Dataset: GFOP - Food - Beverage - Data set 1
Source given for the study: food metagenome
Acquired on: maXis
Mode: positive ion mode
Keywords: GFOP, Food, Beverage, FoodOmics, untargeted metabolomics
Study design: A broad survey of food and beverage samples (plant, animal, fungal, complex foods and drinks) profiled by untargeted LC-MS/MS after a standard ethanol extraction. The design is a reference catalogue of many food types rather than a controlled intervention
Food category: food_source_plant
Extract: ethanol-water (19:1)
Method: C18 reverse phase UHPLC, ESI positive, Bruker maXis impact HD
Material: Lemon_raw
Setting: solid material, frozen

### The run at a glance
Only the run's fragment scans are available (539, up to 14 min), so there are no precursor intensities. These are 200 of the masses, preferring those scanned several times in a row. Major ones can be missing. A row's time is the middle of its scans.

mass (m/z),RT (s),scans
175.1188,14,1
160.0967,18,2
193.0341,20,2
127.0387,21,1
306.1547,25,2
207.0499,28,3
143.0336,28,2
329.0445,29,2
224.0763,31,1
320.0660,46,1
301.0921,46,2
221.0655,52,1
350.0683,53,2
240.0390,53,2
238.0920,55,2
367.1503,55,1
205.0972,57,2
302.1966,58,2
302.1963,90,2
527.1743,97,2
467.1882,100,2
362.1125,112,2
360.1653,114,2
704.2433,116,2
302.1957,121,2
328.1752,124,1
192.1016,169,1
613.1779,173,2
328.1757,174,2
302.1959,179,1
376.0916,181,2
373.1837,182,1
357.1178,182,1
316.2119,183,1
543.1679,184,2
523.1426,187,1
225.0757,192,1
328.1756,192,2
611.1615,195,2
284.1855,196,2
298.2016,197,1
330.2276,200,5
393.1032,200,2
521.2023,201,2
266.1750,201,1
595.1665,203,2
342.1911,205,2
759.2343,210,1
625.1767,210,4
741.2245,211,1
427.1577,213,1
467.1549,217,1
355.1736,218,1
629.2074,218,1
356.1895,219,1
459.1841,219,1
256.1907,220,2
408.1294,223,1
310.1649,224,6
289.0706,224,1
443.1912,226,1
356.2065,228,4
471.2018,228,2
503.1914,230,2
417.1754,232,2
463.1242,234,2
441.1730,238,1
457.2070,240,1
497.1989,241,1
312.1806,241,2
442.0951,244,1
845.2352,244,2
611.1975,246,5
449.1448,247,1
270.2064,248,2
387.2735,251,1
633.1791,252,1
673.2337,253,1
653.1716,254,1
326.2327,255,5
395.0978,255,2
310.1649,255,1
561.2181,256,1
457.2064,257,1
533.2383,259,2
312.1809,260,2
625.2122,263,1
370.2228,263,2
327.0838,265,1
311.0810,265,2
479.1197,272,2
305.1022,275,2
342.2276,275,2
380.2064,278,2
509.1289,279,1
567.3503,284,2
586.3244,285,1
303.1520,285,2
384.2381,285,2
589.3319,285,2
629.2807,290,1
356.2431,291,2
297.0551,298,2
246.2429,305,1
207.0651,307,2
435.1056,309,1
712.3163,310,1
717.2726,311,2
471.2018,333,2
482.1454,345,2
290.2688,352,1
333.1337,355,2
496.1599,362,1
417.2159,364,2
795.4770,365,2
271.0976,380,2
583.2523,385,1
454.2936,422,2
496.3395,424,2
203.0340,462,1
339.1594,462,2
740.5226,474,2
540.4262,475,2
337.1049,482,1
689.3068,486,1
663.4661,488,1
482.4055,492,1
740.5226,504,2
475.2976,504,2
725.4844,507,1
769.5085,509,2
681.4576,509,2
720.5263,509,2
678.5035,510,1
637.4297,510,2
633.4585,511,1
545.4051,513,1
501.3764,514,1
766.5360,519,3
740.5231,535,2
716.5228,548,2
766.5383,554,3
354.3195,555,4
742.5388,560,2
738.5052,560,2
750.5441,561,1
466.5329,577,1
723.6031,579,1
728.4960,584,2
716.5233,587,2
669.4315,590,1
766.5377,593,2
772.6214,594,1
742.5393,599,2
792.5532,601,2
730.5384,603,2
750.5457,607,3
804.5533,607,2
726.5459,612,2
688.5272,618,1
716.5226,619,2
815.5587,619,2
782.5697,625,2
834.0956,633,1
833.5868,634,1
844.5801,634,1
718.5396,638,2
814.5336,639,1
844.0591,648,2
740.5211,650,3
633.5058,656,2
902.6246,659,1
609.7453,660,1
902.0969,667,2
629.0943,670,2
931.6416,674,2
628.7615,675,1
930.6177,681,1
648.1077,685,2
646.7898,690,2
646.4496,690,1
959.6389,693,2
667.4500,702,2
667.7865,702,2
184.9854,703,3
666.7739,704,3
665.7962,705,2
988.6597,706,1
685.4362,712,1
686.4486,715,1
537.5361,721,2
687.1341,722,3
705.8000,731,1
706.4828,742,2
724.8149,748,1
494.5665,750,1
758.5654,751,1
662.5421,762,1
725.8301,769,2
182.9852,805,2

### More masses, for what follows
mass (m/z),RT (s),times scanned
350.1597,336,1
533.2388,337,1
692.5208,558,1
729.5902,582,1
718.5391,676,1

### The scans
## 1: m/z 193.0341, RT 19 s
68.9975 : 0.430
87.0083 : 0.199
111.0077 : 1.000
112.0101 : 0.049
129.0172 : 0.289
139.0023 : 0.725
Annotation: [M+H]+, C6H8O7, O=C(O)CC(O)(CC(=O)O)C(=O)O, Citric acid [level 2]. (Organic acids and derivatives > Carboxylic acids and derivatives).
Peak assignments:
68.9975: C3HO2+ (C3H8O5 lost)
87.0083: C3H3O3+ (C3H6O4 lost)
111.0077: C5H3O3+
129.0172: C5H5O4+ (CH2O2 + H2O lost)

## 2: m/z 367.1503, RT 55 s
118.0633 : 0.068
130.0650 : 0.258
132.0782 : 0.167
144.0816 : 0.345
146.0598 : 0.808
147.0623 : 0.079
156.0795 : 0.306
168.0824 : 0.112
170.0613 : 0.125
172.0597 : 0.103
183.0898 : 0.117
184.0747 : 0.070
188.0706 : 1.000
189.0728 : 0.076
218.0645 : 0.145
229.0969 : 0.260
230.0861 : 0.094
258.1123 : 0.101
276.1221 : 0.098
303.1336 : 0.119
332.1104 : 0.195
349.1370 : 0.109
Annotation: Likely 1-beta-D-Glucopyranosyl-L-tryptophan, NC(Cc1cn(C2OC(CO)C(O)C(O)C2O)c2ccccc12)C(=O)O (C17H22N2O7, [M+H]+). (p = 0.71). Likely class: Nucleoside and nucleotide analogues.
Possible structures for C17H22N2O7 [M+H]+ (probability):
1-beta-D-Glucopyranosyl-L-tryptophan, NC(Cc1cn(C2OC(CO)C(O)C(O)C2O)c2ccccc12)C(=O)O: 0.71
Tryptophan 2-C-mannoside, NC(Cc1c(C2OC(CO)C(O)C(O)C2O)[nH]c2ccccc12)C(=O)O: 0.09
other: 0.20
Peak assignments:
130.0650: C9H8N+ indolylmethyl (quinolinium)
144.0816: C10H10N+
146.0598: C9H8NO+
172.0597: C7H10NO4+ (C10H13NO3 lost)
183.0898: C9H13NO3+•
184.0747: C12H10NO+ (C5H13NO6 lost)
188.0706: C11H10NO2+ (C6H13NO5 lost)
229.0969: C13H13N2O2+ (C4H10O5 lost)
258.1123: C15H16NO3+ (C2H7NO4 lost)
276.1221: C15H18NO4+ (C2H5NO3 lost)
303.1336: C16H19N2O4+ (CH2O2 + H2O lost)

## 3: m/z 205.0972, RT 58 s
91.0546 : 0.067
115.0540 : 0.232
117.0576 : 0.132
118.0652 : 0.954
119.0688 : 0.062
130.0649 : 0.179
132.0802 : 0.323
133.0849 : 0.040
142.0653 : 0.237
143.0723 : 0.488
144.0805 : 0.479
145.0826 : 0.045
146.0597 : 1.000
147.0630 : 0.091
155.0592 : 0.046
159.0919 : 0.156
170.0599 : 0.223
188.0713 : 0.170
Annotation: Putatively Tryptophan (C11H12N2O2, [M+H]+): NC(Cc1c[nH]c2ccccc12)C(=O)O. Belongs to Organoheterocyclic compounds > Indoles and derivatives.
Peak assignments:
91.0546: C7H7+ (C4H6N2O2 lost)
115.0540: C9H7+ (C2H6N2O2 lost)
117.0576: C8H7N+•
118.0652: C8H8N+ (*c1c[nH]c2ccccc12)
130.0649: C9H8N+ indolylmethyl (quinolinium)
132.0802: C9H10N+ (*Cc1c[nH]c2ccccc12)
142.0653: C10H8N+ (CH5NO2 lost)
143.0723: C10H9N+•
144.0805: C10H10N+ (CH3NO2 lost)
146.0597: C9H8NO+ (C2H5NO lost)
159.0919: C10H11N2+ tryptophan immonium
170.0599: C11H8NO+ (H2O + NH3 lost)
188.0713: C11H10NO2+ (NH3 lost)

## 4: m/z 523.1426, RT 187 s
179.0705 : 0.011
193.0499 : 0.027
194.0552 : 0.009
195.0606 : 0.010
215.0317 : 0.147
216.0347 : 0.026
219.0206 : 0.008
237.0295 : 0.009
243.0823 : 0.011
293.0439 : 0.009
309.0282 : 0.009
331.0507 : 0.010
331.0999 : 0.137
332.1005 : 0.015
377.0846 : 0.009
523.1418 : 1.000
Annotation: [M+Na]+, C22H28O13, COc1cc2ccc(=O)oc2cc1OC1OC(COC2OC(C)C(O)C(O)C2O)C(O)C(O)C1O, 6-methoxy-7-[3,4,5-trihydroxy-6-[(3,4,5-trihydroxy-6-methyloxan-2-yl)oxymethyl]oxan-2-yl]oxychromen-2-one [level 2] Regioisomers cannot be ruled out by MS2. (Phenylpropanoids and polyketides / Coumarins and derivatives).
Peak assignments:
215.0317: C10H8NaO4+
331.0999: C12H20NaO9+ (C10H8O4 lost)
377.0846: C16H18NaO9+ (C6H10O4 lost)
523.1418: precursor

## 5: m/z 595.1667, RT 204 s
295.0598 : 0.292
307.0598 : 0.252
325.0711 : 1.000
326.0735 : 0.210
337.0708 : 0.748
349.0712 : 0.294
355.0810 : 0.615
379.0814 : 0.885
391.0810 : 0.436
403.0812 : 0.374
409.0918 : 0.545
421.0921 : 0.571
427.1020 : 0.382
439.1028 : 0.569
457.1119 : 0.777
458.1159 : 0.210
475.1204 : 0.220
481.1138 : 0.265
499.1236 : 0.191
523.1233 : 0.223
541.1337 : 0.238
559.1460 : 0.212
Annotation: Putatively Vicenin 2 (C27H30O15, [M+H]+): O=c1cc(-c2ccc(O)cc2)oc2c(C3OC(CO)C(O)C(O)C3O)c(O)c(C3OC(CO)C(O)C(O)C3O)c(O)c12 Alternative with the same formula: 5,7-dihydroxy-3-(4-hydroxyphenyl)-6,8-bis[3,4,5-trihydroxy-6-(hydroxymethyl)oxan-2-yl]chromen-4-one (O=c1c(-c2ccc(O)cc2)coc2c(C3OC(CO)C(O)C(O)C3O)c(O)c(C3OC(CO)C(O)C(O)C3O)c(O)c12). Compound class: Phenylpropanoids and polyketides > Flavonoids.
Peak assignments:
295.0598: C17H11O5+
307.0598: C18H11O5+
325.0711: C18H13O6+
337.0708: C19H13O6+
355.0810: C19H15O7+
427.1020: C22H19O9+ (C5H12O6 lost)
457.1119: C23H21O10+ (C4H10O5 lost)
481.1138: C25H21O10+
499.1236: C25H23O11+
523.1233: C27H23O11+
541.1337: C27H25O12+ (3 H2O lost)
559.1460: C27H27O13+ (2 H2O lost)

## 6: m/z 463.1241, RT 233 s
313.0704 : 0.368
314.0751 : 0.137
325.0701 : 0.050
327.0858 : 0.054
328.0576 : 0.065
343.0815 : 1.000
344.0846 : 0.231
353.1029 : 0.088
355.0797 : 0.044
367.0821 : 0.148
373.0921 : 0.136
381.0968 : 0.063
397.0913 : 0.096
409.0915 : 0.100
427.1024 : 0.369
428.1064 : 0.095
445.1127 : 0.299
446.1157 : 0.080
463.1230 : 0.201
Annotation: Formula C22H22O11, ion [M+H]+. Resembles Scoparin (COc1cc(-c2cc(=O)c3c(O)cc(O)c(C4OC(CO)C(O)C(O)C4O)c3o2)ccc1O) but not peak for peak; possibly an isomer. The isomer Isoscoparin (COc1cc(-c2cc(=O)c3c(O)c(C4OC(CO)C(O)C(O)C4O)c(O)cc3o2)ccc1O) fits about as well. Belongs to Phenylpropanoids and polyketides > Flavonoids.
Peak assignments:
313.0704: C17H13O6+ (C5H10O5 lost)
325.0701: C18H13O6+ (C4H10O5 lost)
343.0815: C18H15O7+ (C4H8O4 lost)
353.1029: C20H17O6+ (C2H6O5 lost)
355.0797: C19H15O7+ (C3H8O4 lost)
367.0821: C20H15O7+
373.0921: C19H17O8+ (C3H6O3 lost)
397.0913: C21H17O8+
409.0915: C22H17O8+ (3 H2O lost)
427.1024: C22H19O9+ (2 H2O lost)
445.1127: C22H21O10+ (H2O lost)
463.1230: precursor

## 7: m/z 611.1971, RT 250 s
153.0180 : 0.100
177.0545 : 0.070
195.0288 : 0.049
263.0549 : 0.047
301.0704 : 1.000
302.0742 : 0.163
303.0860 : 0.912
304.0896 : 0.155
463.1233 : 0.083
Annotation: Tentative: Hesperidin (C28H34O15, [M+H]+), c1cc(OC)c(O)cc1C1CC(=O)c2c(O)cc(OC3OC(COC4OC(C)C(O)C(O)C4O)C(O)C(O)C3O)cc2O1, or a close isomer. Could also be Neohesperidin (COc1ccc(C2CC(=O)c3c(O)cc(OC4OC(CO)C(O)C(O)C4OC4OC(C)C(O)C(O)C4O)cc3O2)cc1O). Compound class: Flavonoids.
Peak assignments:
153.0180: C7H5O4+
177.0545: C10H9O3+
195.0288: C9H7O5+
263.0549: C13H11O6+
301.0704: C16H13O6+
303.0860: C16H15O6+

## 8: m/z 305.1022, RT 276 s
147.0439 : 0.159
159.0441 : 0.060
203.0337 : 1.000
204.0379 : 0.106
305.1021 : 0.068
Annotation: Putatively Oxypeucedanin (C16H16O6, [M+H]+): CC(C)(O)C(O)COc1c2ccoc2cc2oc(=O)ccc12 Isomers are not excluded. Class: Coumarins and derivatives.
Peak assignments:
147.0439: C9H7O2+ (C7H10O4 lost)
159.0441: C10H7O2+ (C6H10O4 lost)
203.0337: C11H7O4+ (*Oc1c2ccoc2cc2oc(=O)ccc12)
305.1021: precursor

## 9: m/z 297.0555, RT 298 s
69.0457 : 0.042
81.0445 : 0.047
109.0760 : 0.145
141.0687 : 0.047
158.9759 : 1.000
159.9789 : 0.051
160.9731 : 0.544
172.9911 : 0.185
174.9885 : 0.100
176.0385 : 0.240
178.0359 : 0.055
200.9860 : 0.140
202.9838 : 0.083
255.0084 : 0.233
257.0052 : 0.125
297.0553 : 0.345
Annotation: C14H14Cl2N2O, seen as [M+H]+. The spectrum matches imazalil, C=CCOC(Cn1ccnc1)c1ccc(Cl)cc1Cl (MSI level 2). (Benzenoids / Benzene and substituted derivatives).
Peak assignments:
81.0445: C4H5N2+ (*Cn1ccnc1)
109.0760: C6H9N2+ (C8H6Cl2O lost)
158.9759: C7H5Cl2+ (C7H10N2O lost)
172.9911: C8H7Cl2+ (C6H8N2O lost)
176.0385: C11H9Cl+•
200.9860: C9H7Cl2O+ (C5H8N2 lost)
255.0084: C11H9Cl2N2O+ (C3H6 lost)
297.0553: precursor

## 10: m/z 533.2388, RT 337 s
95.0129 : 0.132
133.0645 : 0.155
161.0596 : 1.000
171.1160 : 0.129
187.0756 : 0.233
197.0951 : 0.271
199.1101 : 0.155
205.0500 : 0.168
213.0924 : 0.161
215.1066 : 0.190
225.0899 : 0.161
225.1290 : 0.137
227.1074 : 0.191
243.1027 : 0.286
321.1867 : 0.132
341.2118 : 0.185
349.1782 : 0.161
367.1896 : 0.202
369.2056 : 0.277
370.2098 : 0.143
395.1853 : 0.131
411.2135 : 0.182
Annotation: [M+H]+ of C28H36O10; a weak lead is Nomilinic acid, CC(=O)OC(CC(=O)O)C1(C)C(C(C)(C)O)CC(=O)C2(C)C1CCC1(C)C(c3ccoc3)OC(=O)C3OC312 or something close to it. (p = 0.51).
Possible structures for C28H36O10 [M+H]+ (probability):
Nomilinic acid, CC(=O)OC(CC(=O)O)C1(C)C(C(C)(C)O)CC(=O)C2(C)C1CCC1(C)C(c3ccoc3)OC(=O)C3OC312: 0.30
CC(=O)OC(C)(C)C1C(=O)CC2(C)C(CCC3(C)C(c4ccoc4)OC(=O)C4OC432)C1(C)C(O)CC(=O)O: 0.06
CC(=O)OC1CC2C(C)(C)OC(=O)CC(O)C2(C)C2C(O)CC3(C)C(c4ccoc4)OC(=O)C4OC43C12C: 0.05
other: 0.59
Peak assignments:
95.0129: C5H3O2+
133.0645: C9H9O+
161.0596: C10H9O2+
171.1160: C13H15+
187.0756: C12H11O2+
197.0951: C14H13O+
205.0500: C11H9O4+
215.1066: C14H15O2+
225.0899: C15H13O2+
227.1074: C15H15O2+
341.2118: C22H29O3+ (C6H8O7 lost)
349.1782: C23H25O3+ (C5H12O7 lost)
367.1896: C23H27O4+ (C5H10O6 lost)
369.2056: C23H29O4+ (C5H8O6 lost)
395.1853: C24H27O5+ (C4H10O5 lost)

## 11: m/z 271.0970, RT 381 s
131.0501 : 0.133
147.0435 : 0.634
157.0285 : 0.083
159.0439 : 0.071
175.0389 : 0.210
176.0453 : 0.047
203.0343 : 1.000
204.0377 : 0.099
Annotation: Neutral formula C16H14O4 ([M+H]+); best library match Imperatorin, SMILES CC(C)=CCOc1c2occc2cc2ccc(=O)oc12. Alternative with the same formula: isoimperatorin (CC(C)=CCOc1c2ccoc2cc2oc(=O)ccc12). Compound class: Coumarins and derivatives.
Peak assignments:
147.0435: C9H7O2+ (C7H8O2 lost)
159.0439: C10H7O2+ (C6H8O2 lost)
175.0389: C10H7O3+ (C6H8O lost)
203.0343: C11H7O4+ (C5H8 lost)

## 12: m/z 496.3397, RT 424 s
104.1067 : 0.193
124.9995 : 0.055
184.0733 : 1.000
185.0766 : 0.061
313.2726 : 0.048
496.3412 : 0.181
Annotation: Lipid: LPC 16:0 (C24H50NO7P, [M+H]+).
Peak assignments:
104.1067: C5H14NO+
124.9995: C2H6O4P+
184.0733: C5H15NO4P+
313.2726: C19H37O3+ (C5H14NO4P lost)
496.3412: precursor

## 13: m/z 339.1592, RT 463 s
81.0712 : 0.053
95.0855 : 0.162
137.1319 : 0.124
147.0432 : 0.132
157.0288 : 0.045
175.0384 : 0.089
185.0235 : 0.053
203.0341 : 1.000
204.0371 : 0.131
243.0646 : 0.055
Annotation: [M+H]+ of C21H22O4; probably 8-geranyloxypsoralen, CC(C)=CCCC(C)=CCOc1c2occc2cc2ccc(=O)oc12 or a near isomer. (p = 0.71). Likely class: Coumarins and derivatives.
Possible structures for C21H22O4 [M+H]+ (probability):
8-geranyloxypsoralen, CC(C)=CCCC(C)=CCOc1c2occc2cc2ccc(=O)oc12: 0.26
CC1=C(COc2c3occc3cc3ccc(=O)oc23)CC(C)(C)CC1: 0.08
other: 0.66
Peak assignments:
95.0855: C7H11+
137.1319: C10H17+
147.0432: C9H7O2+ (C12H16O2 lost)
175.0384: C10H7O3+ (C11H16O lost)
203.0341: C11H7O4+ (C10H16 lost)
243.0646: C14H11O4+ (C7H12 lost)

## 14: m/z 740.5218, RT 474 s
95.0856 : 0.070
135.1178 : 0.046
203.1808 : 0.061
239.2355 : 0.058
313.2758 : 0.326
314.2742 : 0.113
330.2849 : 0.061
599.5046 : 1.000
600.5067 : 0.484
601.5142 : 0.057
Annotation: Lipid: PE 36:4 (C41H74NO8P, [M+H]+).
Peak assignments:
95.0856: C7H11+
313.2758: C22H35N+•
599.5046: C39H67O4+ (C2H8NO4P lost)

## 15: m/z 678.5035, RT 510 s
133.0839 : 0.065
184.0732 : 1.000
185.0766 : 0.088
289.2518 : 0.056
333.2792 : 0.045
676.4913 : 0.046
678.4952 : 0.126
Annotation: [M+H]+ of PC 28:0, C36H72NO8P. (p = 0.94).
Peak assignments:
184.0732: C5H15NO4P+
289.2518: C20H33O+
333.2792: C22H37O2+

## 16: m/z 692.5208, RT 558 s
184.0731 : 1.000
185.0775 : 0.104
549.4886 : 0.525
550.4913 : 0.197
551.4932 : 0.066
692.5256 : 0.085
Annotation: [M+H]+ of PC 29:0, C37H74NO8P (rule-based lipid annotation).
Peak assignments:
184.0731: C5H15NO4P+
549.4886: C35H65O4+
692.5256: precursor

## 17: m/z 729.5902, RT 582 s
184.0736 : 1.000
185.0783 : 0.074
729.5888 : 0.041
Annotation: Lipid: SM 36:2;O2 (C41H81N2O6P, [M+H]+). Only the total of carbons and double bonds is known.
Peak assignments:
184.0736: C5H15NO4P+
729.5888: precursor

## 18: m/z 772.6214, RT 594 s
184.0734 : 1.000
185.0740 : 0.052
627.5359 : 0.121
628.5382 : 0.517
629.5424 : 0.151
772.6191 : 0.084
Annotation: ether phosphatidylcholine; PC O-36:2; C44H86NO7P; [M+H]+.
Peak assignments:
184.0734: C5H15NO4P+
627.5359: C41H71O4+
772.6191: precursor

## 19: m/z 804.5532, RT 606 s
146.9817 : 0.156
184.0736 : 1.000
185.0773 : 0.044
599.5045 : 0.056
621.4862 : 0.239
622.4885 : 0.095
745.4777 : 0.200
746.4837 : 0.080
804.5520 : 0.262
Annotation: [M+H]+ of PC 38:7, C46H78NO8P. (p = 0.94).
Peak assignments:
184.0736: C5H15NO4P+
599.5045: C39H67O4+
745.4777: C43H70O8P+ (C3H9N lost)
804.5520: precursor

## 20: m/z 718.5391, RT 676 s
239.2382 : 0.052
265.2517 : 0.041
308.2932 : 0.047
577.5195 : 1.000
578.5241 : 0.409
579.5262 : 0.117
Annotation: [M+H]+ of PE 34:1, C39H76NO8P (rule-based lipid annotation). Sum composition; the individual chains are not resolved.
Peak assignments:
265.2517: C18H33O+
577.5195: C37H69O4+ (C2H8NO4P lost)

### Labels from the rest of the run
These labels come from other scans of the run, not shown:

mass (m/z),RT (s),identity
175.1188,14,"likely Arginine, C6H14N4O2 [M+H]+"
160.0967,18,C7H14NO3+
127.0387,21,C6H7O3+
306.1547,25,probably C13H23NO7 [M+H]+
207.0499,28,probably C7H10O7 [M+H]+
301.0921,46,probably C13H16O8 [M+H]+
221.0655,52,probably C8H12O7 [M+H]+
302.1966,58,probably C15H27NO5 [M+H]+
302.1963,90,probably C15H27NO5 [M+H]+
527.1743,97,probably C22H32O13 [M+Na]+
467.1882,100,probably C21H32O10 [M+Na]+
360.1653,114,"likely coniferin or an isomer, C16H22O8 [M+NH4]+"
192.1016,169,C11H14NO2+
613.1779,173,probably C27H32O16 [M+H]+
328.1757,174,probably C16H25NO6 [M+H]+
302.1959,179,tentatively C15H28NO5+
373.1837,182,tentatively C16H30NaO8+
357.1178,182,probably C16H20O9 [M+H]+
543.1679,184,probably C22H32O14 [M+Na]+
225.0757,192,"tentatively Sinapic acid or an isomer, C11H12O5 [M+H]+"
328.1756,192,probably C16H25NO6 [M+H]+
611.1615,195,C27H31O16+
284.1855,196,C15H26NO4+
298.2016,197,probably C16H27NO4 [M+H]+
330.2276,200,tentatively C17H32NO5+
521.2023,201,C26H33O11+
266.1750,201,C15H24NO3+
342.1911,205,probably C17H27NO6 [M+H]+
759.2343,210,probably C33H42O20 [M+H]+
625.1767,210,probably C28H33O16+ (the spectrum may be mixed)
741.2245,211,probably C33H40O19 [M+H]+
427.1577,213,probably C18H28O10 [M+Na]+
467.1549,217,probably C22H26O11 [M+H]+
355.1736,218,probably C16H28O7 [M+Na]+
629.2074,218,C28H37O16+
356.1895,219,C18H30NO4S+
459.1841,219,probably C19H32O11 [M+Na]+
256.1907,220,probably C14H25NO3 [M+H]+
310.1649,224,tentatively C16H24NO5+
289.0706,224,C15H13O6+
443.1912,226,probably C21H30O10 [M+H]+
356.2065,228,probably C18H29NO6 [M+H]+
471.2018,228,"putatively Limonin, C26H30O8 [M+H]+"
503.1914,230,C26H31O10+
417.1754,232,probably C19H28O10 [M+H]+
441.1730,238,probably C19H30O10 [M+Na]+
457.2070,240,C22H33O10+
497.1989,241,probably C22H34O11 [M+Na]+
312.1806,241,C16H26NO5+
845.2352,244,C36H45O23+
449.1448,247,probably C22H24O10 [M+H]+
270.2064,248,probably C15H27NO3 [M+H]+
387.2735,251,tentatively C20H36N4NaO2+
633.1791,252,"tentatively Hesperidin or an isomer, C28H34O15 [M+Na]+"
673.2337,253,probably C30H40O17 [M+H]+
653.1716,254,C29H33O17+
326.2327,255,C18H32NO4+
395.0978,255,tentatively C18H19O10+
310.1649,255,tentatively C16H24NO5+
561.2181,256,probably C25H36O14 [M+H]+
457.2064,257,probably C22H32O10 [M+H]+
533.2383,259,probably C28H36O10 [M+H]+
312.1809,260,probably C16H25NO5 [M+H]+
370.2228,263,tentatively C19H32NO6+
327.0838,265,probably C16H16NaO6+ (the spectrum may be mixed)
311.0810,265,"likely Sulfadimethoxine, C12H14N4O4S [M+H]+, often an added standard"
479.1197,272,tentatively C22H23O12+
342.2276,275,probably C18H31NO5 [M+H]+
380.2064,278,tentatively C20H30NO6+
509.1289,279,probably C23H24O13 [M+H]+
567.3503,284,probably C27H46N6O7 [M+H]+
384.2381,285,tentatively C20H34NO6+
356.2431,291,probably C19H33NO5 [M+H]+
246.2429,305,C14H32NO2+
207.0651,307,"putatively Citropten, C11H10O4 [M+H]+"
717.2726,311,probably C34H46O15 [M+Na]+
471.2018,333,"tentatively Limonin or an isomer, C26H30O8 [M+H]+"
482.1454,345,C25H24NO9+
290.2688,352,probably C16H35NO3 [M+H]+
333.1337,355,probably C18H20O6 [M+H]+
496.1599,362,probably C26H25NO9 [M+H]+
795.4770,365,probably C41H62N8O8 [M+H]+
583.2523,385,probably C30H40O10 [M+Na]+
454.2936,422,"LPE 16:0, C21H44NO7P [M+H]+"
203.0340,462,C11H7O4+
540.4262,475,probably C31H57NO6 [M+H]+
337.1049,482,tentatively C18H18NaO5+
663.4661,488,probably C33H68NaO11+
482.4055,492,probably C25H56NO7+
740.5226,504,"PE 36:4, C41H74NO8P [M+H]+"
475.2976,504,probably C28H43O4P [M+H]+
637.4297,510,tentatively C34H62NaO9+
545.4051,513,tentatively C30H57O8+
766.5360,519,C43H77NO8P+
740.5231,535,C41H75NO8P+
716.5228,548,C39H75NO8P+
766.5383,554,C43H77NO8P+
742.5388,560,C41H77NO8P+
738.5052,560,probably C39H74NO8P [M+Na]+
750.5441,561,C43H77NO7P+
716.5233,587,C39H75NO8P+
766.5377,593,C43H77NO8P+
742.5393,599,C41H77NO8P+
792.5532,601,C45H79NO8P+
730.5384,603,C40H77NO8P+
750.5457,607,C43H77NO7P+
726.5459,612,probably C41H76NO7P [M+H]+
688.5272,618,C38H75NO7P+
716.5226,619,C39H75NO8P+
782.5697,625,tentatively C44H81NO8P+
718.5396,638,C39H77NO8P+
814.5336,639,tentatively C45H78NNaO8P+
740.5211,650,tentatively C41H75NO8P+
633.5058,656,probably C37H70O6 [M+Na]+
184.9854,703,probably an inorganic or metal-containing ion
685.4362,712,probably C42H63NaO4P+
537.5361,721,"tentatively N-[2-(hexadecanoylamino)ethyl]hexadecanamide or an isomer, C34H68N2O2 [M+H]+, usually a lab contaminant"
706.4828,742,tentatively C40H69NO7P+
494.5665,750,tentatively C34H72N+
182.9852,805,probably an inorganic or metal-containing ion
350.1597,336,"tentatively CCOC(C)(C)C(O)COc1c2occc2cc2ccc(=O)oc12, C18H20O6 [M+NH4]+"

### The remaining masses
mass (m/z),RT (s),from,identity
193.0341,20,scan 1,"putatively Citric acid, C6H8O7 [M+H]+"
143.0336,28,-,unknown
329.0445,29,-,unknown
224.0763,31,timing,probably [M+NH4]+ of the molecule that gives 207.0499 (C7H10O7)
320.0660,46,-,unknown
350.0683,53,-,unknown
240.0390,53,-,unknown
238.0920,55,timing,probably [M+NH4]+ of the molecule that gives 221.0655 (C8H12O7)
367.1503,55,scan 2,"likely 1-beta-D-Glucopyranosyl-L-tryptophan, C17H22N2O7 [M+H]+"
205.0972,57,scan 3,"putatively Tryptophan, C11H12N2O2 [M+H]+"
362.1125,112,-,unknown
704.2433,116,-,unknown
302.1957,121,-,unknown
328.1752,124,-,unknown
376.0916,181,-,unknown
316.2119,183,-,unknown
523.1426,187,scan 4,"putatively 6-methoxy-7-[3,4,5-trihydroxy-6-[(3,4,5-trihydroxy-6-methyloxan-2-yl)oxymethyl]oxan-2-yl]oxychromen-2-one or an isomer, C22H28O13 [M+Na]+"
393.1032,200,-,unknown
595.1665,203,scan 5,"putatively Vicenin 2 or an isomer, C27H30O15 [M+H]+"
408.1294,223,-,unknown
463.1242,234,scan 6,"tentatively Scoparin or an isomer, C22H22O11 [M+H]+"
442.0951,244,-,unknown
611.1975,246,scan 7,"tentatively Hesperidin or an isomer, C28H34O15 [M+H]+"
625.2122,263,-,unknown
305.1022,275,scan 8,"putatively Oxypeucedanin, C16H16O6 [M+H]+"
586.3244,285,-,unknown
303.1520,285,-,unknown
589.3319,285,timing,probably [M+Na]+ of the molecule that gives 567.3503 (C27H46N6O7)
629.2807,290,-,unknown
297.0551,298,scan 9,"putatively imazalil, C14H14Cl2N2O [M+H]+"
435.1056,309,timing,probably [2M+Na]+ of the molecule that gives 207.0651 (putatively Citropten)
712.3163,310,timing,probably [M+NH4]+ of the molecule that gives 717.2726 (C34H46O15)
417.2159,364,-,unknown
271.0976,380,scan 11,"putatively Imperatorin or an isomer, C16H14O4 [M+H]+"
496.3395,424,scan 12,"LPC 16:0, C24H50NO7P [M+H]+"
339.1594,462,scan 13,"likely 8-geranyloxypsoralen or an isomer, C21H22O4 [M+H]+"
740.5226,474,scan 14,"PE 36:4, C41H74NO8P [M+H]+"
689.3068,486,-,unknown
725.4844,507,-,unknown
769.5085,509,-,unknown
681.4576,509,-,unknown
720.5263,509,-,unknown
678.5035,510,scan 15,"PC 28:0, C36H72NO8P [M+H]+"
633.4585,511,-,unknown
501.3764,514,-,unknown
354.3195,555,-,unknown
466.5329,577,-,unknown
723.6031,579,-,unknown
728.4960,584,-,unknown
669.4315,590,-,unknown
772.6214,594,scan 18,"PC O-36:2, C44H86NO7P [M+H]+"
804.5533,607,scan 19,"PC 38:7, C46H78NO8P [M+H]+"
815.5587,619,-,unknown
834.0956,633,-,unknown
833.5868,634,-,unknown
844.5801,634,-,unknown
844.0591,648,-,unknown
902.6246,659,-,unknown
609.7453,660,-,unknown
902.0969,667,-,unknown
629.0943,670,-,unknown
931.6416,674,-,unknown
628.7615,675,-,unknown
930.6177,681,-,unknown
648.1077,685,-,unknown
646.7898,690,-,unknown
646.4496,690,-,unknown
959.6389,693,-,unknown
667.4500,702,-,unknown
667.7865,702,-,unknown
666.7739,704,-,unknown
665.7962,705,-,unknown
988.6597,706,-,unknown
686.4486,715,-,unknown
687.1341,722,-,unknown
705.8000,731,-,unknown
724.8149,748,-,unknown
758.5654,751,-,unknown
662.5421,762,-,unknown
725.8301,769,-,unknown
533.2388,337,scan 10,"tentatively Nomilinic acid or an isomer, C28H36O10 [M+H]+"
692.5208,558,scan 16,"PC 29:0, C37H74NO8P [M+H]+"
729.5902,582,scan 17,"SM 36:2;O2, C41H81N2O6P [M+H]+"
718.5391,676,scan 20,"PE 34:1, C39H76NO8P [M+H]+"

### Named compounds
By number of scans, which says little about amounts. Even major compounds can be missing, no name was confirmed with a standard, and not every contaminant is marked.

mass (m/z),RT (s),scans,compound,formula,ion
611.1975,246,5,tentatively Hesperidin or an isomer,C28H34O15,[M+H]+
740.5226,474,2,PE 36:4,C41H74NO8P,[M+H]+
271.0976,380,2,putatively Imperatorin or an isomer,C16H14O4,[M+H]+
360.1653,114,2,likely coniferin or an isomer,C16H22O8,[M+NH4]+
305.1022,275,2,putatively Oxypeucedanin,C16H16O6,[M+H]+
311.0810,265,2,"likely Sulfadimethoxine, often an added standard",C12H14N4O4S,[M+H]+
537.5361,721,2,"tentatively N-[2-(hexadecanoylamino)ethyl]hexadecanamide or an isomer, usually a lab contaminant",C34H68N2O2,[M+H]+
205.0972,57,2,putatively Tryptophan,C11H12N2O2,[M+H]+
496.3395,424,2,LPC 16:0,C24H50NO7P,[M+H]+
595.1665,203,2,putatively Vicenin 2 or an isomer,C27H30O15,[M+H]+
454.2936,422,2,LPE 16:0,C21H44NO7P,[M+H]+
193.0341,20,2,putatively Citric acid,C6H8O7,[M+H]+
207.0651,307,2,putatively Citropten,C11H10O4,[M+H]+
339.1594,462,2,likely 8-geranyloxypsoralen or an isomer,C21H22O4,[M+H]+
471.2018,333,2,tentatively Limonin or an isomer,C26H30O8,[M+H]+
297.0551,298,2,putatively imazalil,C14H14Cl2N2O,[M+H]+
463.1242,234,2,tentatively Scoparin or an isomer,C22H22O11,[M+H]+
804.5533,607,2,PC 38:7,C46H78NO8P,[M+H]+
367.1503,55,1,likely 1-beta-D-Glucopyranosyl-L-tryptophan,C17H22N2O7,[M+H]+
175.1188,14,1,likely Arginine,C6H14N4O2,[M+H]+
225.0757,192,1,tentatively Sinapic acid or an isomer,C11H12O5,[M+H]+
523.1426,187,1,"putatively 6-methoxy-7-[3,4,5-trihydroxy-6-[(3,4,5-trihydroxy-6-methyloxan-2-yl)oxymethyl]oxan-2-yl]oxychromen-2-one or an isomer",C22H28O13,[M+Na]+
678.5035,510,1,PC 28:0,C36H72NO8P,[M+H]+
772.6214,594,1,PC O-36:2,C44H86NO7P,[M+H]+
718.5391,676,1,PE 34:1,C39H76NO8P,[M+H]+
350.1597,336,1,tentatively CCOC(C)(C)C(O)COc1c2occc2cc2ccc(=O)oc12,C18H20O6,[M+NH4]+
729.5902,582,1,SM 36:2;O2,C41H81N2O6P,[M+H]+
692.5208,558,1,PC 29:0,C37H74NO8P,[M+H]+
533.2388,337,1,tentatively Nomilinic acid or an isomer,C28H36O10,[M+H]+